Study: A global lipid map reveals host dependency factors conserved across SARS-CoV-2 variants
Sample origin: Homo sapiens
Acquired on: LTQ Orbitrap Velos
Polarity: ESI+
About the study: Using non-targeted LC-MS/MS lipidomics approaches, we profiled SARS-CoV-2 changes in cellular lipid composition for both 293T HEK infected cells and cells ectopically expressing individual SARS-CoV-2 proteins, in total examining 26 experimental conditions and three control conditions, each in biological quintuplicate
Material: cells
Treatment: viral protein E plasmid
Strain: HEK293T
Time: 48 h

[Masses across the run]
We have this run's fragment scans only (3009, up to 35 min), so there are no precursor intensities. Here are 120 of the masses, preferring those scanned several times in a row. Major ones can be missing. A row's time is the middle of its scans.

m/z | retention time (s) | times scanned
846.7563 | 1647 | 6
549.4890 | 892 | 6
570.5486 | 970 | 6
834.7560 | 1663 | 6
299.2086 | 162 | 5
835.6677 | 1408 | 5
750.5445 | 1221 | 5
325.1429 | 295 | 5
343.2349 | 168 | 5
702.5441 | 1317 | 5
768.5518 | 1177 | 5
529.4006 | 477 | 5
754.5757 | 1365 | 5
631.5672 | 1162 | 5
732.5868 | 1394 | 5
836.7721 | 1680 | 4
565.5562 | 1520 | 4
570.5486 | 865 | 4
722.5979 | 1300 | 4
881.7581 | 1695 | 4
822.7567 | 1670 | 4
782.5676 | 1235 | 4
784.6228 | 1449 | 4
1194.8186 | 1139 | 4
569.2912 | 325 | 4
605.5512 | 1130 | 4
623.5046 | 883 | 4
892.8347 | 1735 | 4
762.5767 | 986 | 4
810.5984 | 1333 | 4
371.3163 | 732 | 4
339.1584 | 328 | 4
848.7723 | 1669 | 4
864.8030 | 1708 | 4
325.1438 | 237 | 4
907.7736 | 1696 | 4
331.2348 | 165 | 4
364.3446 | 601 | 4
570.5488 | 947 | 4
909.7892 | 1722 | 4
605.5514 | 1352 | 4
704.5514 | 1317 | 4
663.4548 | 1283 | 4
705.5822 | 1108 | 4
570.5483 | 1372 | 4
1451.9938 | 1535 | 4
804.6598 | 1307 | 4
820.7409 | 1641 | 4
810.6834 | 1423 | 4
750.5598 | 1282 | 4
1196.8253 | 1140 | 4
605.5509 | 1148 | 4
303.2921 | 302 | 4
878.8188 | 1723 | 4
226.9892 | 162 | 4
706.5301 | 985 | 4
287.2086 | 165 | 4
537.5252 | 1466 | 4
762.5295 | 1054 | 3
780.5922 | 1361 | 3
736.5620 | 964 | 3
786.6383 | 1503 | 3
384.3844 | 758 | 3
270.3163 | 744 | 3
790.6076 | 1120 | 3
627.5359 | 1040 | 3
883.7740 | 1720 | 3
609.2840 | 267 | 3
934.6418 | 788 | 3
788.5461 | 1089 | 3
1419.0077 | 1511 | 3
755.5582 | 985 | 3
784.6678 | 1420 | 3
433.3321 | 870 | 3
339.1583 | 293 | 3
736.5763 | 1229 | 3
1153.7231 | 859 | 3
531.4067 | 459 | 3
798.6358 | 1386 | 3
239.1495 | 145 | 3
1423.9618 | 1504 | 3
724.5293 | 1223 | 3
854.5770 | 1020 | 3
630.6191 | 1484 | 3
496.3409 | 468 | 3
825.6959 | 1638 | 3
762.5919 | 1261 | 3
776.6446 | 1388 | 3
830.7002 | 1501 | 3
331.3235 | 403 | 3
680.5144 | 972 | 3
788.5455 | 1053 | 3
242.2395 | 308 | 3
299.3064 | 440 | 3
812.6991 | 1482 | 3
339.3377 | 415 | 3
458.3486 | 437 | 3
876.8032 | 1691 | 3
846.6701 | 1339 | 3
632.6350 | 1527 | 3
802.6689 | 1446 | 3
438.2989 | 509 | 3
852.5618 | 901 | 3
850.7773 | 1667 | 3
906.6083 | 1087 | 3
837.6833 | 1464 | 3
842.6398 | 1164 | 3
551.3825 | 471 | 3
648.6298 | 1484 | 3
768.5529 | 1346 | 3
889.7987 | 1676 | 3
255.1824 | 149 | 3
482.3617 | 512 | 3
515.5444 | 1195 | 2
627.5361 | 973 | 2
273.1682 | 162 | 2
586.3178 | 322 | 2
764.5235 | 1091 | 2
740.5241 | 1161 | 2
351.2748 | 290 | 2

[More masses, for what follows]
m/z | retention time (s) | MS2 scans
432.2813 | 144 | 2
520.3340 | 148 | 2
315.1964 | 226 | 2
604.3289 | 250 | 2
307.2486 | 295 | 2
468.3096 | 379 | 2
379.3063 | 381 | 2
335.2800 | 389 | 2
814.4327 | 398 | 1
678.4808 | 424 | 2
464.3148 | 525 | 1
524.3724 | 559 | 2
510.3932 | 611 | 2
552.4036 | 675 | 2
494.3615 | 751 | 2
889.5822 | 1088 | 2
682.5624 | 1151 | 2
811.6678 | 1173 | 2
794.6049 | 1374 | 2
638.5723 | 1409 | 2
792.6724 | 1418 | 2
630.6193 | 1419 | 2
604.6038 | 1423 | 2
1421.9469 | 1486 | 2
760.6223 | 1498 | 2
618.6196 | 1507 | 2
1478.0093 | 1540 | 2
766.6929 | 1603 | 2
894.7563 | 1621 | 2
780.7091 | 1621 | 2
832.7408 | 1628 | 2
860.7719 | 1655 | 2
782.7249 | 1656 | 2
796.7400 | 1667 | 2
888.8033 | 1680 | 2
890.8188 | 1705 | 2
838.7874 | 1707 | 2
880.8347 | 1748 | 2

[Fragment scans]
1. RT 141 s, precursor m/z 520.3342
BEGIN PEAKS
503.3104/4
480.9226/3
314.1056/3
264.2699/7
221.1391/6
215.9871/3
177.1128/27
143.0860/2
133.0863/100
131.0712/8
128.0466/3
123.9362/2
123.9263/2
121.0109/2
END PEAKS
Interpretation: Likely undecaethylene glycol, OCCOCCOCCOCCOCCOCCOCCOCCOCCOCCOCCO (C22H46O12, [M+NH4]+).
Assigned peaks: 131.0712 C6H11O3+; 133.0863 C6H13O3+ (piece *CCOCCOCCO); 177.1128 C8H17O4+ (piece *CCOCCOCCOCCO); 221.1391 C10H21O5+ (piece *CCOCCOCCOCCOCCO); 264.2699 C18H34N+
Possible structures for C22H46O12 [M+NH4]+ (probability): undecaethylene glycol, OCCOCCOCCOCCOCCOCCOCCOCCOCCOCCOCCO: 0.86; none of these: 0.14

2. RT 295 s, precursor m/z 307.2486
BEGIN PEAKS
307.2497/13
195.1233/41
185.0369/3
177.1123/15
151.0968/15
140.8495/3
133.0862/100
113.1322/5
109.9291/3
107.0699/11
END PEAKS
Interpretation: Likely CCCCCCCCOCCOCCOCCOCCO (C16H34O5, [M+H]+). Class: Organooxygen compounds.
Assigned peaks: 107.0699 C4H11O3+ (piece *OCCOCCO); 113.1322 C8H17+ (piece *CCCCCCCC); 133.0862 C6H13O3+ (piece *CCOCCOCCO); 151.0968 C6H15O4+ (piece *OCCOCCOCCO); 177.1123 C8H17O4+ (piece *CCOCCOCCOCCO); 195.1233 C8H19O5+ (piece *OCCOCCOCCOCCO); 307.2497 precursor
Possible structures for C16H34O5 [M+H]+ (probability): CCCCCCCCOCCOCCOCCOCCO: 0.82; none of these: 0.18

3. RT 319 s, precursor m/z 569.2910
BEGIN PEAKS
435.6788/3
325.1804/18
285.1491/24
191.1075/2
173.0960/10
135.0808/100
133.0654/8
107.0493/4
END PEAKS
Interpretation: Tentatively CC(C)(c1ccc(O)cc1)c1ccc(OCC(O)COc2ccc(C(C)(C)c3ccc(OCC4CO4)cc3)cc2)cc1 or a related isomer (C36H40O6, [M+H]+). Class: Benzene and substituted derivatives.
Assigned peaks: 133.0654 C9H9O+; 135.0808 C9H11O+; 173.0960 C12H13O+; 285.1491 C18H21O3+; 325.1804 C21H25O3+

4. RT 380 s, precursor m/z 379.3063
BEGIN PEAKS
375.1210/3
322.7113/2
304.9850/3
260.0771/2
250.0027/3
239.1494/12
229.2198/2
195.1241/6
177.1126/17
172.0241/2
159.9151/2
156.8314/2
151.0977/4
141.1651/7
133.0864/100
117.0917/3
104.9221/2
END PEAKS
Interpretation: Tentatively 2-[2-[2-[2-(2-decoxyethoxy)ethoxy]ethoxy]ethoxy]ethanol, CCCCCCCCCCOCCOCCOCCOCCOCCO or a related isomer (C20H42O6, [M+H]+).
Assigned peaks: 133.0864 C6H13O3+; 151.0977 C6H15O4+; 177.1126 C8H17O4+; 195.1241 C8H19O5+; 239.1494 C10H23O6+

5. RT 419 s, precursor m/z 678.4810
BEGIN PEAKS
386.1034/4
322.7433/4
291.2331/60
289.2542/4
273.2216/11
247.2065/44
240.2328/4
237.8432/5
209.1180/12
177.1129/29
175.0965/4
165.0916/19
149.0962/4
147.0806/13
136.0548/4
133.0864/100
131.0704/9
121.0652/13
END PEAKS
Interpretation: Tentatively CCCCCCCCCc1ccc(OCCOCCOCCOCCOCCOCCOCCOCCOCCOCCO)cc1 or a related isomer (C35H64O11, [M+NH4]+).
Assigned peaks: 121.0652 C8H9O+; 131.0704 C6H11O3+; 133.0864 C6H13O3+; 147.0806 C10H11O+; 165.0916 C10H13O2+; 175.0965 C8H15O4+; 177.1129 C8H17O4+; 209.1180 C12H17O3+; 240.2328 C15H30NO+; 247.2065 C17H27O+; 273.2216 C19H29O+; 291.2331 C19H31O2+
Possible structures for C35H64O11 [M+NH4]+ (probability): CCCCCCCCCc1ccc(OCCOCCOCCOCCOCCOCCOCCOCCOCCOCCO)cc1: 0.34; CC(C)CC(C)CC(C)c1ccc(OCCOCCOCCOCCOCCOCCOCCOCCOCCOCCO)cc1: 0.06; CCC(C)CCC(CC)c1ccc(OCCOCCOCCOCCOCCOCCOCCOCCOCCOCCO)cc1: 0.06; CCCCCCC(C)(C)c1ccc(OCCOCCOCCOCCOCCOCCOCCOCCOCCOCCO)cc1: 0.04; CC(C)CCCCCCc1ccc(OCCOCCOCCOCCOCCOCCOCCOCCOCCOCCO)cc1: 0.03; none of these: 0.47

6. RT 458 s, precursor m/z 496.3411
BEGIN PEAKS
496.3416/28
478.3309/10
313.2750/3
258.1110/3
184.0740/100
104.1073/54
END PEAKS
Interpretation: LPC 16:0, C24H50NO7P, [M+H]+; lysophosphatidylcholine by its class-specific fragments.
Assigned peaks: 104.1073 C5H14NO+; 184.0740 C5H15NO4P+; 478.3309 C24H49NO6P+ (loss of H2O); 496.3416 precursor

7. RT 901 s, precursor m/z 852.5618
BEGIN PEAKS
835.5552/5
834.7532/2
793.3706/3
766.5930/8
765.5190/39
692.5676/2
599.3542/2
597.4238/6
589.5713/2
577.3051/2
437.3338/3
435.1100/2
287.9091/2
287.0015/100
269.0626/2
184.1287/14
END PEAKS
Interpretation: Probably PI 34:2, C43H79O13P, as [M+NH4]+. This ion alone may not settle the call.

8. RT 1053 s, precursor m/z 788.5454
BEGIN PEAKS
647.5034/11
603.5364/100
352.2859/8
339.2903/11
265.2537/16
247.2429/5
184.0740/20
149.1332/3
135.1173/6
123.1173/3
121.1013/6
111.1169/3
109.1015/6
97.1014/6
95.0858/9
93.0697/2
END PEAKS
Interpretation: Fragments are those of a phosphatidylserine. Mass fits PS 36:2, C42H78NO10P, as [M+H]+.
Assigned peaks: 95.0858 C7H11+; 97.1014 C7H13+; 109.1015 C8H13+; 121.1013 C9H13+; 135.1173 C10H15+; 247.2429 C18H31+; 265.2537 C18H33O+; 339.2903 C21H39O3+; 352.2859 C21H38NO3+; 603.5364 C39H71O4+; 647.5034 C36H72O7P+

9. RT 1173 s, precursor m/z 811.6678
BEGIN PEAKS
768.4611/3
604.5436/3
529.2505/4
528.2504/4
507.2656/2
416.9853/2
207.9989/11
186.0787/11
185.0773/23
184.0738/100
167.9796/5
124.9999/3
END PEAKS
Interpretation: [M+H]+ of SM 42:3;O2, C47H91N2O6P (rule-based lipid annotation). Sum composition; the individual chains are not resolved.
Assigned peaks: 184.0738 C5H15NO4P+

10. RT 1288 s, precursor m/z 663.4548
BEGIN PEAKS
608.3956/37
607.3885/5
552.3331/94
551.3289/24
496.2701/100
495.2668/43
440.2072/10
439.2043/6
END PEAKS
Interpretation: Likely Tris(2,4-di-tert-butylphenyl)phosphate, CC(C)(C)c1ccc(OP(=O)(Oc2ccc(C(C)(C)C)cc2C(C)(C)C)Oc2ccc(C(C)(C)C)cc2C(C)(C)C)c(C(C)(C)C)c1 (C42H63O4P, [M+H]+).

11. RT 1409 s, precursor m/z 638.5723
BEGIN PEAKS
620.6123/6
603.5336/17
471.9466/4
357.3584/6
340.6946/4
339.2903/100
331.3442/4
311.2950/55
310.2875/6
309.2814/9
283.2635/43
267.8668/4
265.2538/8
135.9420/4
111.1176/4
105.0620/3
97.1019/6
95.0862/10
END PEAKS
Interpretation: diacylglycerol; DG 18:1_18:1; C39H72O5; [M+NH4]+.
Assigned peaks: 95.0862 C7H11+; 97.1019 C7H13+; 111.1176 C8H15+; 265.2538 C18H33O+; 283.2635 C18H35O2+; 311.2950 C20H39O2+; 339.2903 C21H39O3+

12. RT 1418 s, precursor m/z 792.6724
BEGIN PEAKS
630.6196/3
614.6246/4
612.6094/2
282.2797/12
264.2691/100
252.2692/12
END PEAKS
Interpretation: Probably HexCer 42:2;O2, C48H91NO8, as [M+H-H2O]+.
Assigned peaks: 252.2692 C17H34N+; 264.2691 C18H34N+; 282.2797 C18H36NO+; 614.6246 C42H80NO+

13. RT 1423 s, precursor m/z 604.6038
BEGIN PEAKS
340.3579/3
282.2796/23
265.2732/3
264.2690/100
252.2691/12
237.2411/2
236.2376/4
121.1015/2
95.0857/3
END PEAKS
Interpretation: Level 3: Cer 18:1;O2/22:0 | C40H79NO3 | [M+H-H2O]+.
Assigned peaks: 236.2376 C16H30N+; 252.2691 C17H34N+; 264.2690 C18H34N+; 282.2796 C18H36NO+

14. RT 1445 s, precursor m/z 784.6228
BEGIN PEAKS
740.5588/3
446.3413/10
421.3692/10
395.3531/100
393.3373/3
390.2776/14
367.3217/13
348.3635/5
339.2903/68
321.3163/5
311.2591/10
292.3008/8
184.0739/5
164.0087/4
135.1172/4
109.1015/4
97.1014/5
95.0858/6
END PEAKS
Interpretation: [M+H]+ of PE O-40:3, C45H86NO7P.
Assigned peaks: 95.0858 C7H11+; 97.1014 C7H13+; 109.1015 C8H13+; 184.0739 C5H15NO4P+; 292.3008 C20H38N+; 311.2591 C19H35O3+; 321.3163 C22H41O+; 339.2903 C21H39O3+; 348.3635 C24H46N+; 367.3217 C23H43O3+; 390.2776 C20H41NO4P+; 395.3531 C25H47O3+; 421.3692 C27H49O3+; 446.3413 C24H49NO4P+

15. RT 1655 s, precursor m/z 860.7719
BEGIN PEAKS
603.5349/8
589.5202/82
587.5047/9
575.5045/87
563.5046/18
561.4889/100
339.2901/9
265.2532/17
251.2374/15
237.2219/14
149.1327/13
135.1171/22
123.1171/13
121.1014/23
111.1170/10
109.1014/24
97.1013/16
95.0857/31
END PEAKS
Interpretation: Level 3: TG 51:3 | C54H98O6 | [M+NH4]+.
Assigned peaks: 95.0857 C7H11+; 97.1013 C7H13+; 109.1014 C8H13+; 111.1170 C8H15+; 121.1014 C9H13+; 123.1171 C9H15+; 135.1171 C10H15+; 149.1327 C11H17+; 237.2219 C16H29O+; 251.2374 C17H31O+; 265.2532 C18H33O+; 339.2901 C21H39O3+; 561.4889 C36H65O4+; 563.5046 C36H67O4+; 575.5045 C37H67O4+; 587.5047 C38H67O4+; 589.5202 C38H69O4+; 603.5349 C39H71O4+

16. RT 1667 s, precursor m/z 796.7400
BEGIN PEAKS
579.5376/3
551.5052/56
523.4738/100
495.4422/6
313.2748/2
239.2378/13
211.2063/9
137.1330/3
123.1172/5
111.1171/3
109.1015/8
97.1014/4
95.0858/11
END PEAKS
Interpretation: Lipid: TG 46:0 (C49H94O6, [M+NH4]+).
Assigned peaks: 95.0858 C7H11+; 109.1015 C8H13+; 123.1172 C9H15+; 211.2063 C14H27O+; 239.2378 C16H31O+; 495.4422 C31H59O4+; 523.4738 C33H63O4+; 551.5052 C35H67O4+

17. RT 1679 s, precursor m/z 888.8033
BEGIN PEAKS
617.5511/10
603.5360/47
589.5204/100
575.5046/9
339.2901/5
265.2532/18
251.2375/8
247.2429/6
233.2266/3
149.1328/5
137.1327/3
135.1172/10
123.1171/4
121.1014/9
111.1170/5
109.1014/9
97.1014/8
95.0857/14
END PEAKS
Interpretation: [M+NH4]+ of TG 53:3, C56H102O6 (rule-based lipid annotation).
Assigned peaks: 95.0857 C7H11+; 97.1014 C7H13+; 109.1014 C8H13+; 111.1170 C8H15+; 121.1014 C9H13+; 123.1171 C9H15+; 135.1172 C10H15+; 149.1328 C11H17+; 247.2429 C18H31+; 251.2375 C17H31O+; 265.2532 C18H33O+; 339.2901 C21H39O3+; 575.5046 C37H67O4+; 589.5204 C38H69O4+; 603.5360 C39H71O4+; 617.5511 C40H73O4+

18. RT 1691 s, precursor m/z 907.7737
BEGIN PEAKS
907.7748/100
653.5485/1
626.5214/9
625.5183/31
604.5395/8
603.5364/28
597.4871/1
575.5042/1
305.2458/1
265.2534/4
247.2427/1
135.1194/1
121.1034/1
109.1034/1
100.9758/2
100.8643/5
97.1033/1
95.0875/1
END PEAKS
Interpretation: C57H104O6, [M+Na]+: TG 54:3 or an isomer (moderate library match). Compound class: triacylglycerol.
Assigned peaks: 247.2427 C18H31+; 265.2534 C18H33O+; 305.2458 C18H34NaO2+; 603.5364 C39H71O4+; 907.7748 precursor

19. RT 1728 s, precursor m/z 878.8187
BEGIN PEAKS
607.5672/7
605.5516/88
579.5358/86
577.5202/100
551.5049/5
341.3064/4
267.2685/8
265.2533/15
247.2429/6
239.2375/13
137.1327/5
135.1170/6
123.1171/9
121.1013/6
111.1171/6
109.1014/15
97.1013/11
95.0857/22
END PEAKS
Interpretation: triacylglycerol; TG 52:1; C55H104O6; [M+NH4]+. Only the total of carbons and double bonds is known.
Assigned peaks: 95.0857 C7H11+; 97.1013 C7H13+; 109.1014 C8H13+; 111.1171 C8H15+; 121.1013 C9H13+; 123.1171 C9H15+; 135.1170 C10H15+; 137.1327 C10H17+; 239.2375 C16H31O+; 247.2429 C18H31+; 265.2533 C18H33O+; 267.2685 C18H35O+; 341.3064 C21H41O3+; 551.5049 C35H67O4+; 577.5202 C37H69O4+; 579.5358 C37H71O4+; 605.5516 C39H73O4+; 607.5672 C39H75O4+

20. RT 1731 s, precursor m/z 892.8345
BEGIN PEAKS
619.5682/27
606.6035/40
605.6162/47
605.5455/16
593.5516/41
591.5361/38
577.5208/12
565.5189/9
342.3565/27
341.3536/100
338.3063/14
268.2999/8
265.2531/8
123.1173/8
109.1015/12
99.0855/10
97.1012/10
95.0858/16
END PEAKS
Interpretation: Lipid: TG 53:1 (C56H106O6, [M+NH4]+).
Assigned peaks: 95.0858 C7H11+; 97.1012 C7H13+; 109.1015 C8H13+; 123.1173 C9H15+; 265.2531 C18H33O+; 268.2999 C18H38N+; 338.3063 C21H40NO2+; 565.5189 C36H69O4+; 577.5208 C37H69O4+; 591.5361 C38H71O4+; 593.5516 C38H73O4+; 619.5682 C40H75O4+

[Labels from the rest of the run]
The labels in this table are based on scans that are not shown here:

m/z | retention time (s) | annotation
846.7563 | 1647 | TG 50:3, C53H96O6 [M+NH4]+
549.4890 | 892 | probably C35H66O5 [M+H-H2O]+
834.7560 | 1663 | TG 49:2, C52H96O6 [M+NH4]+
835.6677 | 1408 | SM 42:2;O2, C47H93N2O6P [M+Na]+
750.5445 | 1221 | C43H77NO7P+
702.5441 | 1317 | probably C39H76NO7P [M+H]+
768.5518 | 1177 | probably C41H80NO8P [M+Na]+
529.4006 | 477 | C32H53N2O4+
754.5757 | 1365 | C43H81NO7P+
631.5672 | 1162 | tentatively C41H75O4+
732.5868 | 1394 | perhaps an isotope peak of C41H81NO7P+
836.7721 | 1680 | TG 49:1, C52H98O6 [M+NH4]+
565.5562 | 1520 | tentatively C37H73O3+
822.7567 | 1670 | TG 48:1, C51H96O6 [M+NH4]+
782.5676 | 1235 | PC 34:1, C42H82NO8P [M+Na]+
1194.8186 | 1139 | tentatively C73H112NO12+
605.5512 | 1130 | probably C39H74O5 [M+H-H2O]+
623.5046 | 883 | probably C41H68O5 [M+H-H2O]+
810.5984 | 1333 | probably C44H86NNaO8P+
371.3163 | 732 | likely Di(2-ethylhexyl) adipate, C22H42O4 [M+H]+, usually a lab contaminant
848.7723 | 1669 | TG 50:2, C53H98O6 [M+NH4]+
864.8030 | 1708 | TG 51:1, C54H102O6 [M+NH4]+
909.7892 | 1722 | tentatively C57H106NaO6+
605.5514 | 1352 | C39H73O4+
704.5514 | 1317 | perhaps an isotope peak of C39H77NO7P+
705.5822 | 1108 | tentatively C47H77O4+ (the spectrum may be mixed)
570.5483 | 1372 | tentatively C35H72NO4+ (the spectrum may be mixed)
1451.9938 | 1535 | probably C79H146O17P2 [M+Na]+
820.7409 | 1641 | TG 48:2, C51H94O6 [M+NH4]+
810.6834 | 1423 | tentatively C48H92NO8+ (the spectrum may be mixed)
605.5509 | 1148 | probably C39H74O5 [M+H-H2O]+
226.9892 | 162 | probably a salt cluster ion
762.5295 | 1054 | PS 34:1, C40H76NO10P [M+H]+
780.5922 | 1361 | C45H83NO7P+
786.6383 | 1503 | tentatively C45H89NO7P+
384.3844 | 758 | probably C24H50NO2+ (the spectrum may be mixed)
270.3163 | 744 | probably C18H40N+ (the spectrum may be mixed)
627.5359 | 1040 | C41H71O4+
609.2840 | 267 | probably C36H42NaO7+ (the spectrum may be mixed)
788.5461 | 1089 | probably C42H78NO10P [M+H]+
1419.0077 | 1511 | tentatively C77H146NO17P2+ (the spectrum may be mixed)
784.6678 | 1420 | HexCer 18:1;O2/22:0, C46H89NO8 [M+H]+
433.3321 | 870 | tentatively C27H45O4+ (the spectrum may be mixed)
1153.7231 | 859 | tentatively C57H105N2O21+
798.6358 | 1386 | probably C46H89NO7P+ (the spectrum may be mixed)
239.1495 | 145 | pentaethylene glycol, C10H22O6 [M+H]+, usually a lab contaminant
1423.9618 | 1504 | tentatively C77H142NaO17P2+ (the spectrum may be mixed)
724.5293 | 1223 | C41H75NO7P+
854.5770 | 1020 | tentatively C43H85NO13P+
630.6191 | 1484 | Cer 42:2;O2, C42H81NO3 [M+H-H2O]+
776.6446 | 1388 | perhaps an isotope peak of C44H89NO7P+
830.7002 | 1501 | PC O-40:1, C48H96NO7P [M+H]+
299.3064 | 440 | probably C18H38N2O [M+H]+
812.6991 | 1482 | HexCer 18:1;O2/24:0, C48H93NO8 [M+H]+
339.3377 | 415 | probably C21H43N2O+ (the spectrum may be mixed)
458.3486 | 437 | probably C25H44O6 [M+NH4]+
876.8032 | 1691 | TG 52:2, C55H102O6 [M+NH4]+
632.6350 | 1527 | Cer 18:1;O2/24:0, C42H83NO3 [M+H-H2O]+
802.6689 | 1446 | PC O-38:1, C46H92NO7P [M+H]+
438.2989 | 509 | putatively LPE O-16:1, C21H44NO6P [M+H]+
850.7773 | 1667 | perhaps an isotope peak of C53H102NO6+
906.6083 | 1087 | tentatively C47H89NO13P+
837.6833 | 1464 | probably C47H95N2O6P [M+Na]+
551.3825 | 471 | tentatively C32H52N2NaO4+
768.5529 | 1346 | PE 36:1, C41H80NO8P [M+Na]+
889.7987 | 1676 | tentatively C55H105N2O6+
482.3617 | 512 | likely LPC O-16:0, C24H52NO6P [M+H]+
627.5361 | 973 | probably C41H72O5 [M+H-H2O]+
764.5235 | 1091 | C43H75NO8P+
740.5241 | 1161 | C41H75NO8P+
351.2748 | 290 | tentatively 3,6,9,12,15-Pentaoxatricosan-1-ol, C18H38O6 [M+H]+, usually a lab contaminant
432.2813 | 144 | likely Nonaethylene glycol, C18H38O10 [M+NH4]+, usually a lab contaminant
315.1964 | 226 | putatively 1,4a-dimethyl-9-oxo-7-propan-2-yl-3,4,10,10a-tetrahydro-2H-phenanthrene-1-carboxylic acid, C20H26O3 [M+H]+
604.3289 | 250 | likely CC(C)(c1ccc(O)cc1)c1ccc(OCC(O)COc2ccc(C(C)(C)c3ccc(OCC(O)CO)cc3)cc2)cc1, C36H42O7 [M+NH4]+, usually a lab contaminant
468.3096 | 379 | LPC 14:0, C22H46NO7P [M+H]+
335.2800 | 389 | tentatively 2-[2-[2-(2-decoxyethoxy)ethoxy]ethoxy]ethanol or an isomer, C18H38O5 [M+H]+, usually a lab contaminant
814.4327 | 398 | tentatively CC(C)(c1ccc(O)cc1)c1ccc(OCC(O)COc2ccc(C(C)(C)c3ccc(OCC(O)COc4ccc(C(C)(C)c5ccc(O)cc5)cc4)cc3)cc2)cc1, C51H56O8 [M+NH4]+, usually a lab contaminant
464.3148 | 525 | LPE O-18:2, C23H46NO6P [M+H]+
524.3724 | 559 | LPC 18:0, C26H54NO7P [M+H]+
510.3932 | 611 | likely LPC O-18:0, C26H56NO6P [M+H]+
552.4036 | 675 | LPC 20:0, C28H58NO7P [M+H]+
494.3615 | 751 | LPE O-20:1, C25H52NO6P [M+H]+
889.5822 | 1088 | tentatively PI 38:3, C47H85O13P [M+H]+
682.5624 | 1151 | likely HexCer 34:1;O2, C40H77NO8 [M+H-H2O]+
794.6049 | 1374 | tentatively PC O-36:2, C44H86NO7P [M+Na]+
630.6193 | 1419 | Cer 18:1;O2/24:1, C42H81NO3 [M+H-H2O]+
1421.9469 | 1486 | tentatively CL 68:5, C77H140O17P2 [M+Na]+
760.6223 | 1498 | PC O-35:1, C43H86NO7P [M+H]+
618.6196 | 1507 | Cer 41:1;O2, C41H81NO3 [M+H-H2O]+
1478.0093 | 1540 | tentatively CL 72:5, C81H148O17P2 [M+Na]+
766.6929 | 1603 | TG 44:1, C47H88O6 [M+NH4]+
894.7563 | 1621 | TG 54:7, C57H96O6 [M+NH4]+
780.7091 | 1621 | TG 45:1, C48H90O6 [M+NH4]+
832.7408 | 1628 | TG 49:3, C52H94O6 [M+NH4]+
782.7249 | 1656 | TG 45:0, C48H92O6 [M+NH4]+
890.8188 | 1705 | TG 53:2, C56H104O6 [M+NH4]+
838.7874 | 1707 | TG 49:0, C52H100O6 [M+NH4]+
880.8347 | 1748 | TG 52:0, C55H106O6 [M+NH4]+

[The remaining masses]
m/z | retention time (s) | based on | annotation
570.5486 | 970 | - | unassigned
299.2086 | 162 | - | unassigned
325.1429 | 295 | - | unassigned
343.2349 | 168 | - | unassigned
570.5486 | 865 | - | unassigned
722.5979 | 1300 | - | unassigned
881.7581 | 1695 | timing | probably [M+Na]+ of the molecule that gives 876.8032 (TG 52:2)
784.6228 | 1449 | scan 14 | PE O-40:3, C45H86NO7P [M+H]+
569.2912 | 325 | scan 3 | tentatively CC(C)(c1ccc(O)cc1)c1ccc(OCC(O)COc2ccc(C(C)(C)c3ccc(OCC4CO4)cc3)cc2)cc1 or an isomer, C36H40O6 [M+H]+, usually a lab contaminant
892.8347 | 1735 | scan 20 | TG 53:1, C56H106O6 [M+NH4]+
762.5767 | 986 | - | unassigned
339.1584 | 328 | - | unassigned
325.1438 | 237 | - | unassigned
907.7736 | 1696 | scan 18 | tentatively TG 54:3 or an isomer, C57H104O6 [M+Na]+
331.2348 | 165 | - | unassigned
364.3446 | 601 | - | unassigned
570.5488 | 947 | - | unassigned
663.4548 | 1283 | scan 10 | likely Tris(2,4-di-tert-butylphenyl)phosphate, C42H63O4P [M+H]+, usually a lab contaminant
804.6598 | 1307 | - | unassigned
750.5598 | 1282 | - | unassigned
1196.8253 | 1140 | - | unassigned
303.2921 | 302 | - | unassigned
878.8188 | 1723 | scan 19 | TG 52:1, C55H104O6 [M+NH4]+
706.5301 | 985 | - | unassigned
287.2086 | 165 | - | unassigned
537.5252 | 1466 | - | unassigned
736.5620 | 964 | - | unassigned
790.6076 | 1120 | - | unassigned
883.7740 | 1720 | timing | probably [M+Na]+ of the molecule that gives 878.8188 (TG 52:1)
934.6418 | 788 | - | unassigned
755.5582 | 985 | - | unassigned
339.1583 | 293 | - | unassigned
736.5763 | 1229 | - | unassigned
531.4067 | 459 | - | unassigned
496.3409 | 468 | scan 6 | LPC 16:0, C24H50NO7P [M+H]+
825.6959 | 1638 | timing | probably [M+Na]+ of the molecule that gives 820.7409 (TG 48:2)
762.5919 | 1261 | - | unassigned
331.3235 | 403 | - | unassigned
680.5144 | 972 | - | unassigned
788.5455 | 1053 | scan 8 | PS 36:2, C42H78NO10P [M+H]+
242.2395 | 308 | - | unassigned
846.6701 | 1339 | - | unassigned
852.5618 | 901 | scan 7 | likely PI 34:2, C43H79O13P [M+NH4]+
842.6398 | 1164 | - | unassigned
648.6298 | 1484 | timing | probably [M+H]+ of the molecule that gives 630.6191 (Cer 42:2;O2)
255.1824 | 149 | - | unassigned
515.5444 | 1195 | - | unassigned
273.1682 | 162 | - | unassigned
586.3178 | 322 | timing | probably [M+NH4]+ of the molecule that gives 569.2912 (C36H40O6), usually a lab contaminant
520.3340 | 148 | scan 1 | likely undecaethylene glycol, C22H46O12 [M+NH4]+, usually a lab contaminant
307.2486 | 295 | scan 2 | likely CCCCCCCCOCCOCCOCCOCCO, C16H34O5 [M+H]+, usually a lab contaminant
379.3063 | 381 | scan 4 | tentatively 2-[2-[2-[2-(2-decoxyethoxy)ethoxy]ethoxy]ethoxy]ethanol or an isomer, C20H42O6 [M+H]+, usually a lab contaminant
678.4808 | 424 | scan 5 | tentatively CCCCCCCCCc1ccc(OCCOCCOCCOCCOCCOCCOCCOCCOCCOCCO)cc1 or an isomer, C35H64O11 [M+NH4]+, usually a lab contaminant
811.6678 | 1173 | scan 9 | SM 42:3;O2, C47H91N2O6P [M+H]+
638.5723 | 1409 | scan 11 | DG 18:1_18:1, C39H72O5 [M+NH4]+
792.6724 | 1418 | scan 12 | likely HexCer 42:2;O2, C48H91NO8 [M+H-H2O]+
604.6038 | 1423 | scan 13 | Cer 18:1;O2/22:0, C40H79NO3 [M+H-H2O]+
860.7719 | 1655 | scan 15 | TG 51:3, C54H98O6 [M+NH4]+
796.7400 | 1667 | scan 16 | TG 46:0, C49H94O6 [M+NH4]+
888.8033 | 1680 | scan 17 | TG 53:3, C56H102O6 [M+NH4]+

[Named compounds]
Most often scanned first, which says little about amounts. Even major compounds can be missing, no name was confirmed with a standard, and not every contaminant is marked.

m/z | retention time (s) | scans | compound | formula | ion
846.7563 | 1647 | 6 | TG 50:3 | C53H96O6 | [M+NH4]+
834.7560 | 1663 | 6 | TG 49:2 | C52H96O6 | [M+NH4]+
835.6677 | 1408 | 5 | SM 42:2;O2 | C47H93N2O6P | [M+Na]+
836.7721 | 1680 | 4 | TG 49:1 | C52H98O6 | [M+NH4]+
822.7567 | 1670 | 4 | TG 48:1 | C51H96O6 | [M+NH4]+
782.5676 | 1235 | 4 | PC 34:1 | C42H82NO8P | [M+Na]+
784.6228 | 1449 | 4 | PE O-40:3 | C45H86NO7P | [M+H]+
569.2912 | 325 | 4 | tentatively CC(C)(c1ccc(O)cc1)c1ccc(OCC(O)COc2ccc(C(C)(C)c3ccc(OCC4CO4)cc3)cc2)cc1 or an isomer, usually a lab contaminant | C36H40O6 | [M+H]+
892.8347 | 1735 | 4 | TG 53:1 | C56H106O6 | [M+NH4]+
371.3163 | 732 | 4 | likely Di(2-ethylhexyl) adipate, usually a lab contaminant | C22H42O4 | [M+H]+
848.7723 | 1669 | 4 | TG 50:2 | C53H98O6 | [M+NH4]+
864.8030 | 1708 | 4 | TG 51:1 | C54H102O6 | [M+NH4]+
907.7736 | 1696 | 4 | tentatively TG 54:3 or an isomer | C57H104O6 | [M+Na]+
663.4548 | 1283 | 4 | likely Tris(2,4-di-tert-butylphenyl)phosphate, usually a lab contaminant | C42H63O4P | [M+H]+
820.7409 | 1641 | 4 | TG 48:2 | C51H94O6 | [M+NH4]+
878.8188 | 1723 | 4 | TG 52:1 | C55H104O6 | [M+NH4]+
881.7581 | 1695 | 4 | TG 52:2 | C55H102O6 | probably [M+Na]+
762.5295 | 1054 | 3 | PS 34:1 | C40H76NO10P | [M+H]+
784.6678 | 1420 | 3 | HexCer 18:1;O2/22:0 | C46H89NO8 | [M+H]+
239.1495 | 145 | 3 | pentaethylene glycol, usually a lab contaminant | C10H22O6 | [M+H]+
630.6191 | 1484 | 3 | Cer 42:2;O2 | C42H81NO3 | [M+H-H2O]+
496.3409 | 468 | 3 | LPC 16:0 | C24H50NO7P | [M+H]+
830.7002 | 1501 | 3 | PC O-40:1 | C48H96NO7P | [M+H]+
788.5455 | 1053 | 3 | PS 36:2 | C42H78NO10P | [M+H]+
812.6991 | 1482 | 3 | HexCer 18:1;O2/24:0 | C48H93NO8 | [M+H]+
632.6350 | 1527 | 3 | Cer 18:1;O2/24:0 | C42H83NO3 | [M+H-H2O]+
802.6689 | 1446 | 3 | PC O-38:1 | C46H92NO7P | [M+H]+
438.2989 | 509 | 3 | putatively LPE O-16:1 | C21H44NO6P | [M+H]+
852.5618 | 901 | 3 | likely PI 34:2 | C43H79O13P | [M+NH4]+
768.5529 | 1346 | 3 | PE 36:1 | C41H80NO8P | [M+Na]+
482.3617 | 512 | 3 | likely LPC O-16:0 | C24H52NO6P | [M+H]+
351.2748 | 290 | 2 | tentatively 3,6,9,12,15-Pentaoxatricosan-1-ol, usually a lab contaminant | C18H38O6 | [M+H]+
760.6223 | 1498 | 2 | PC O-35:1 | C43H86NO7P | [M+H]+
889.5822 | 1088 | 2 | tentatively PI 38:3 | C47H85O13P | [M+H]+
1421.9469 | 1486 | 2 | tentatively CL 68:5 | C77H140O17P2 | [M+Na]+
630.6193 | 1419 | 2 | Cer 18:1;O2/24:1 | C42H81NO3 | [M+H-H2O]+
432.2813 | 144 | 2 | likely Nonaethylene glycol, usually a lab contaminant | C18H38O10 | [M+NH4]+
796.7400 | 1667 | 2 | TG 46:0 | C49H94O6 | [M+NH4]+
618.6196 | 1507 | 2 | Cer 41:1;O2 | C41H81NO3 | [M+H-H2O]+
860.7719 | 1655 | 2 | TG 51:3 | C54H98O6 | [M+NH4]+
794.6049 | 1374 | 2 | tentatively PC O-36:2 | C44H86NO7P | [M+Na]+
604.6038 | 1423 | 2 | Cer 18:1;O2/22:0 | C40H79NO3 | [M+H-H2O]+
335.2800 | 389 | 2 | tentatively 2-[2-[2-(2-decoxyethoxy)ethoxy]ethoxy]ethanol or an isomer, usually a lab contaminant | C18H38O5 | [M+H]+
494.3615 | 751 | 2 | LPE O-20:1 | C25H52NO6P | [M+H]+
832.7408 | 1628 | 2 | TG 49:3 | C52H94O6 | [M+NH4]+
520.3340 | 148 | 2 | likely undecaethylene glycol, usually a lab contaminant | C22H46O12 | [M+NH4]+
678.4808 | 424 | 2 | tentatively CCCCCCCCCc1ccc(OCCOCCOCCOCCOCCOCCOCCOCCOCCOCCO)cc1 or an isomer, usually a lab contaminant | C35H64O11 | [M+NH4]+
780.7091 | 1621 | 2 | TG 45:1 | C48H90O6 | [M+NH4]+
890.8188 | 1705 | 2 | TG 53:2 | C56H104O6 | [M+NH4]+
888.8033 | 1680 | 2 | TG 53:3 | C56H102O6 | [M+NH4]+
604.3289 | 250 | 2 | likely CC(C)(c1ccc(O)cc1)c1ccc(OCC(O)COc2ccc(C(C)(C)c3ccc(OCC(O)CO)cc3)cc2)cc1, usually a lab contaminant | C36H42O7 | [M+NH4]+
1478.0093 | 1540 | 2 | tentatively CL 72:5 | C81H148O17P2 | [M+Na]+
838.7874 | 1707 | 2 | TG 49:0 | C52H100O6 | [M+NH4]+
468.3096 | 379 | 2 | LPC 14:0 | C22H46NO7P | [M+H]+
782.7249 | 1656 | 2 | TG 45:0 | C48H92O6 | [M+NH4]+
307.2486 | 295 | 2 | likely CCCCCCCCOCCOCCOCCOCCO, usually a lab contaminant | C16H34O5 | [M+H]+
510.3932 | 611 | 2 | likely LPC O-18:0 | C26H56NO6P | [M+H]+
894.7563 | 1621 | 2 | TG 54:7 | C57H96O6 | [M+NH4]+
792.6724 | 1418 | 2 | likely HexCer 42:2;O2 | C48H91NO8 | [M+H-H2O]+
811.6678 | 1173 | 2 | SM 42:3;O2 | C47H91N2O6P | [M+H]+
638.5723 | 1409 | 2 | DG 18:1_18:1 | C39H72O5 | [M+NH4]+
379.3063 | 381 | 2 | tentatively 2-[2-[2-[2-(2-decoxyethoxy)ethoxy]ethoxy]ethoxy]ethanol or an isomer, usually a lab contaminant | C20H42O6 | [M+H]+
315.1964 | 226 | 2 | putatively 1,4a-dimethyl-9-oxo-7-propan-2-yl-3,4,10,10a-tetrahydro-2H-phenanthrene-1-carboxylic acid | C20H26O3 | [M+H]+
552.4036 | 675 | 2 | LPC 20:0 | C28H58NO7P | [M+H]+
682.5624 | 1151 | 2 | likely HexCer 34:1;O2 | C40H77NO8 | [M+H-H2O]+
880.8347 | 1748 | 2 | TG 52:0 | C55H106O6 | [M+NH4]+
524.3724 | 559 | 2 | LPC 18:0 | C26H54NO7P | [M+H]+
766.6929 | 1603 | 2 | TG 44:1 | C47H88O6 | [M+NH4]+
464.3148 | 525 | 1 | LPE O-18:2 | C23H46NO6P | [M+H]+
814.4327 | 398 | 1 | tentatively CC(C)(c1ccc(O)cc1)c1ccc(OCC(O)COc2ccc(C(C)(C)c3ccc(OCC(O)COc4ccc(C(C)(C)c5ccc(O)cc5)cc4)cc3)cc2)cc1, usually a lab contaminant | C51H56O8 | [M+NH4]+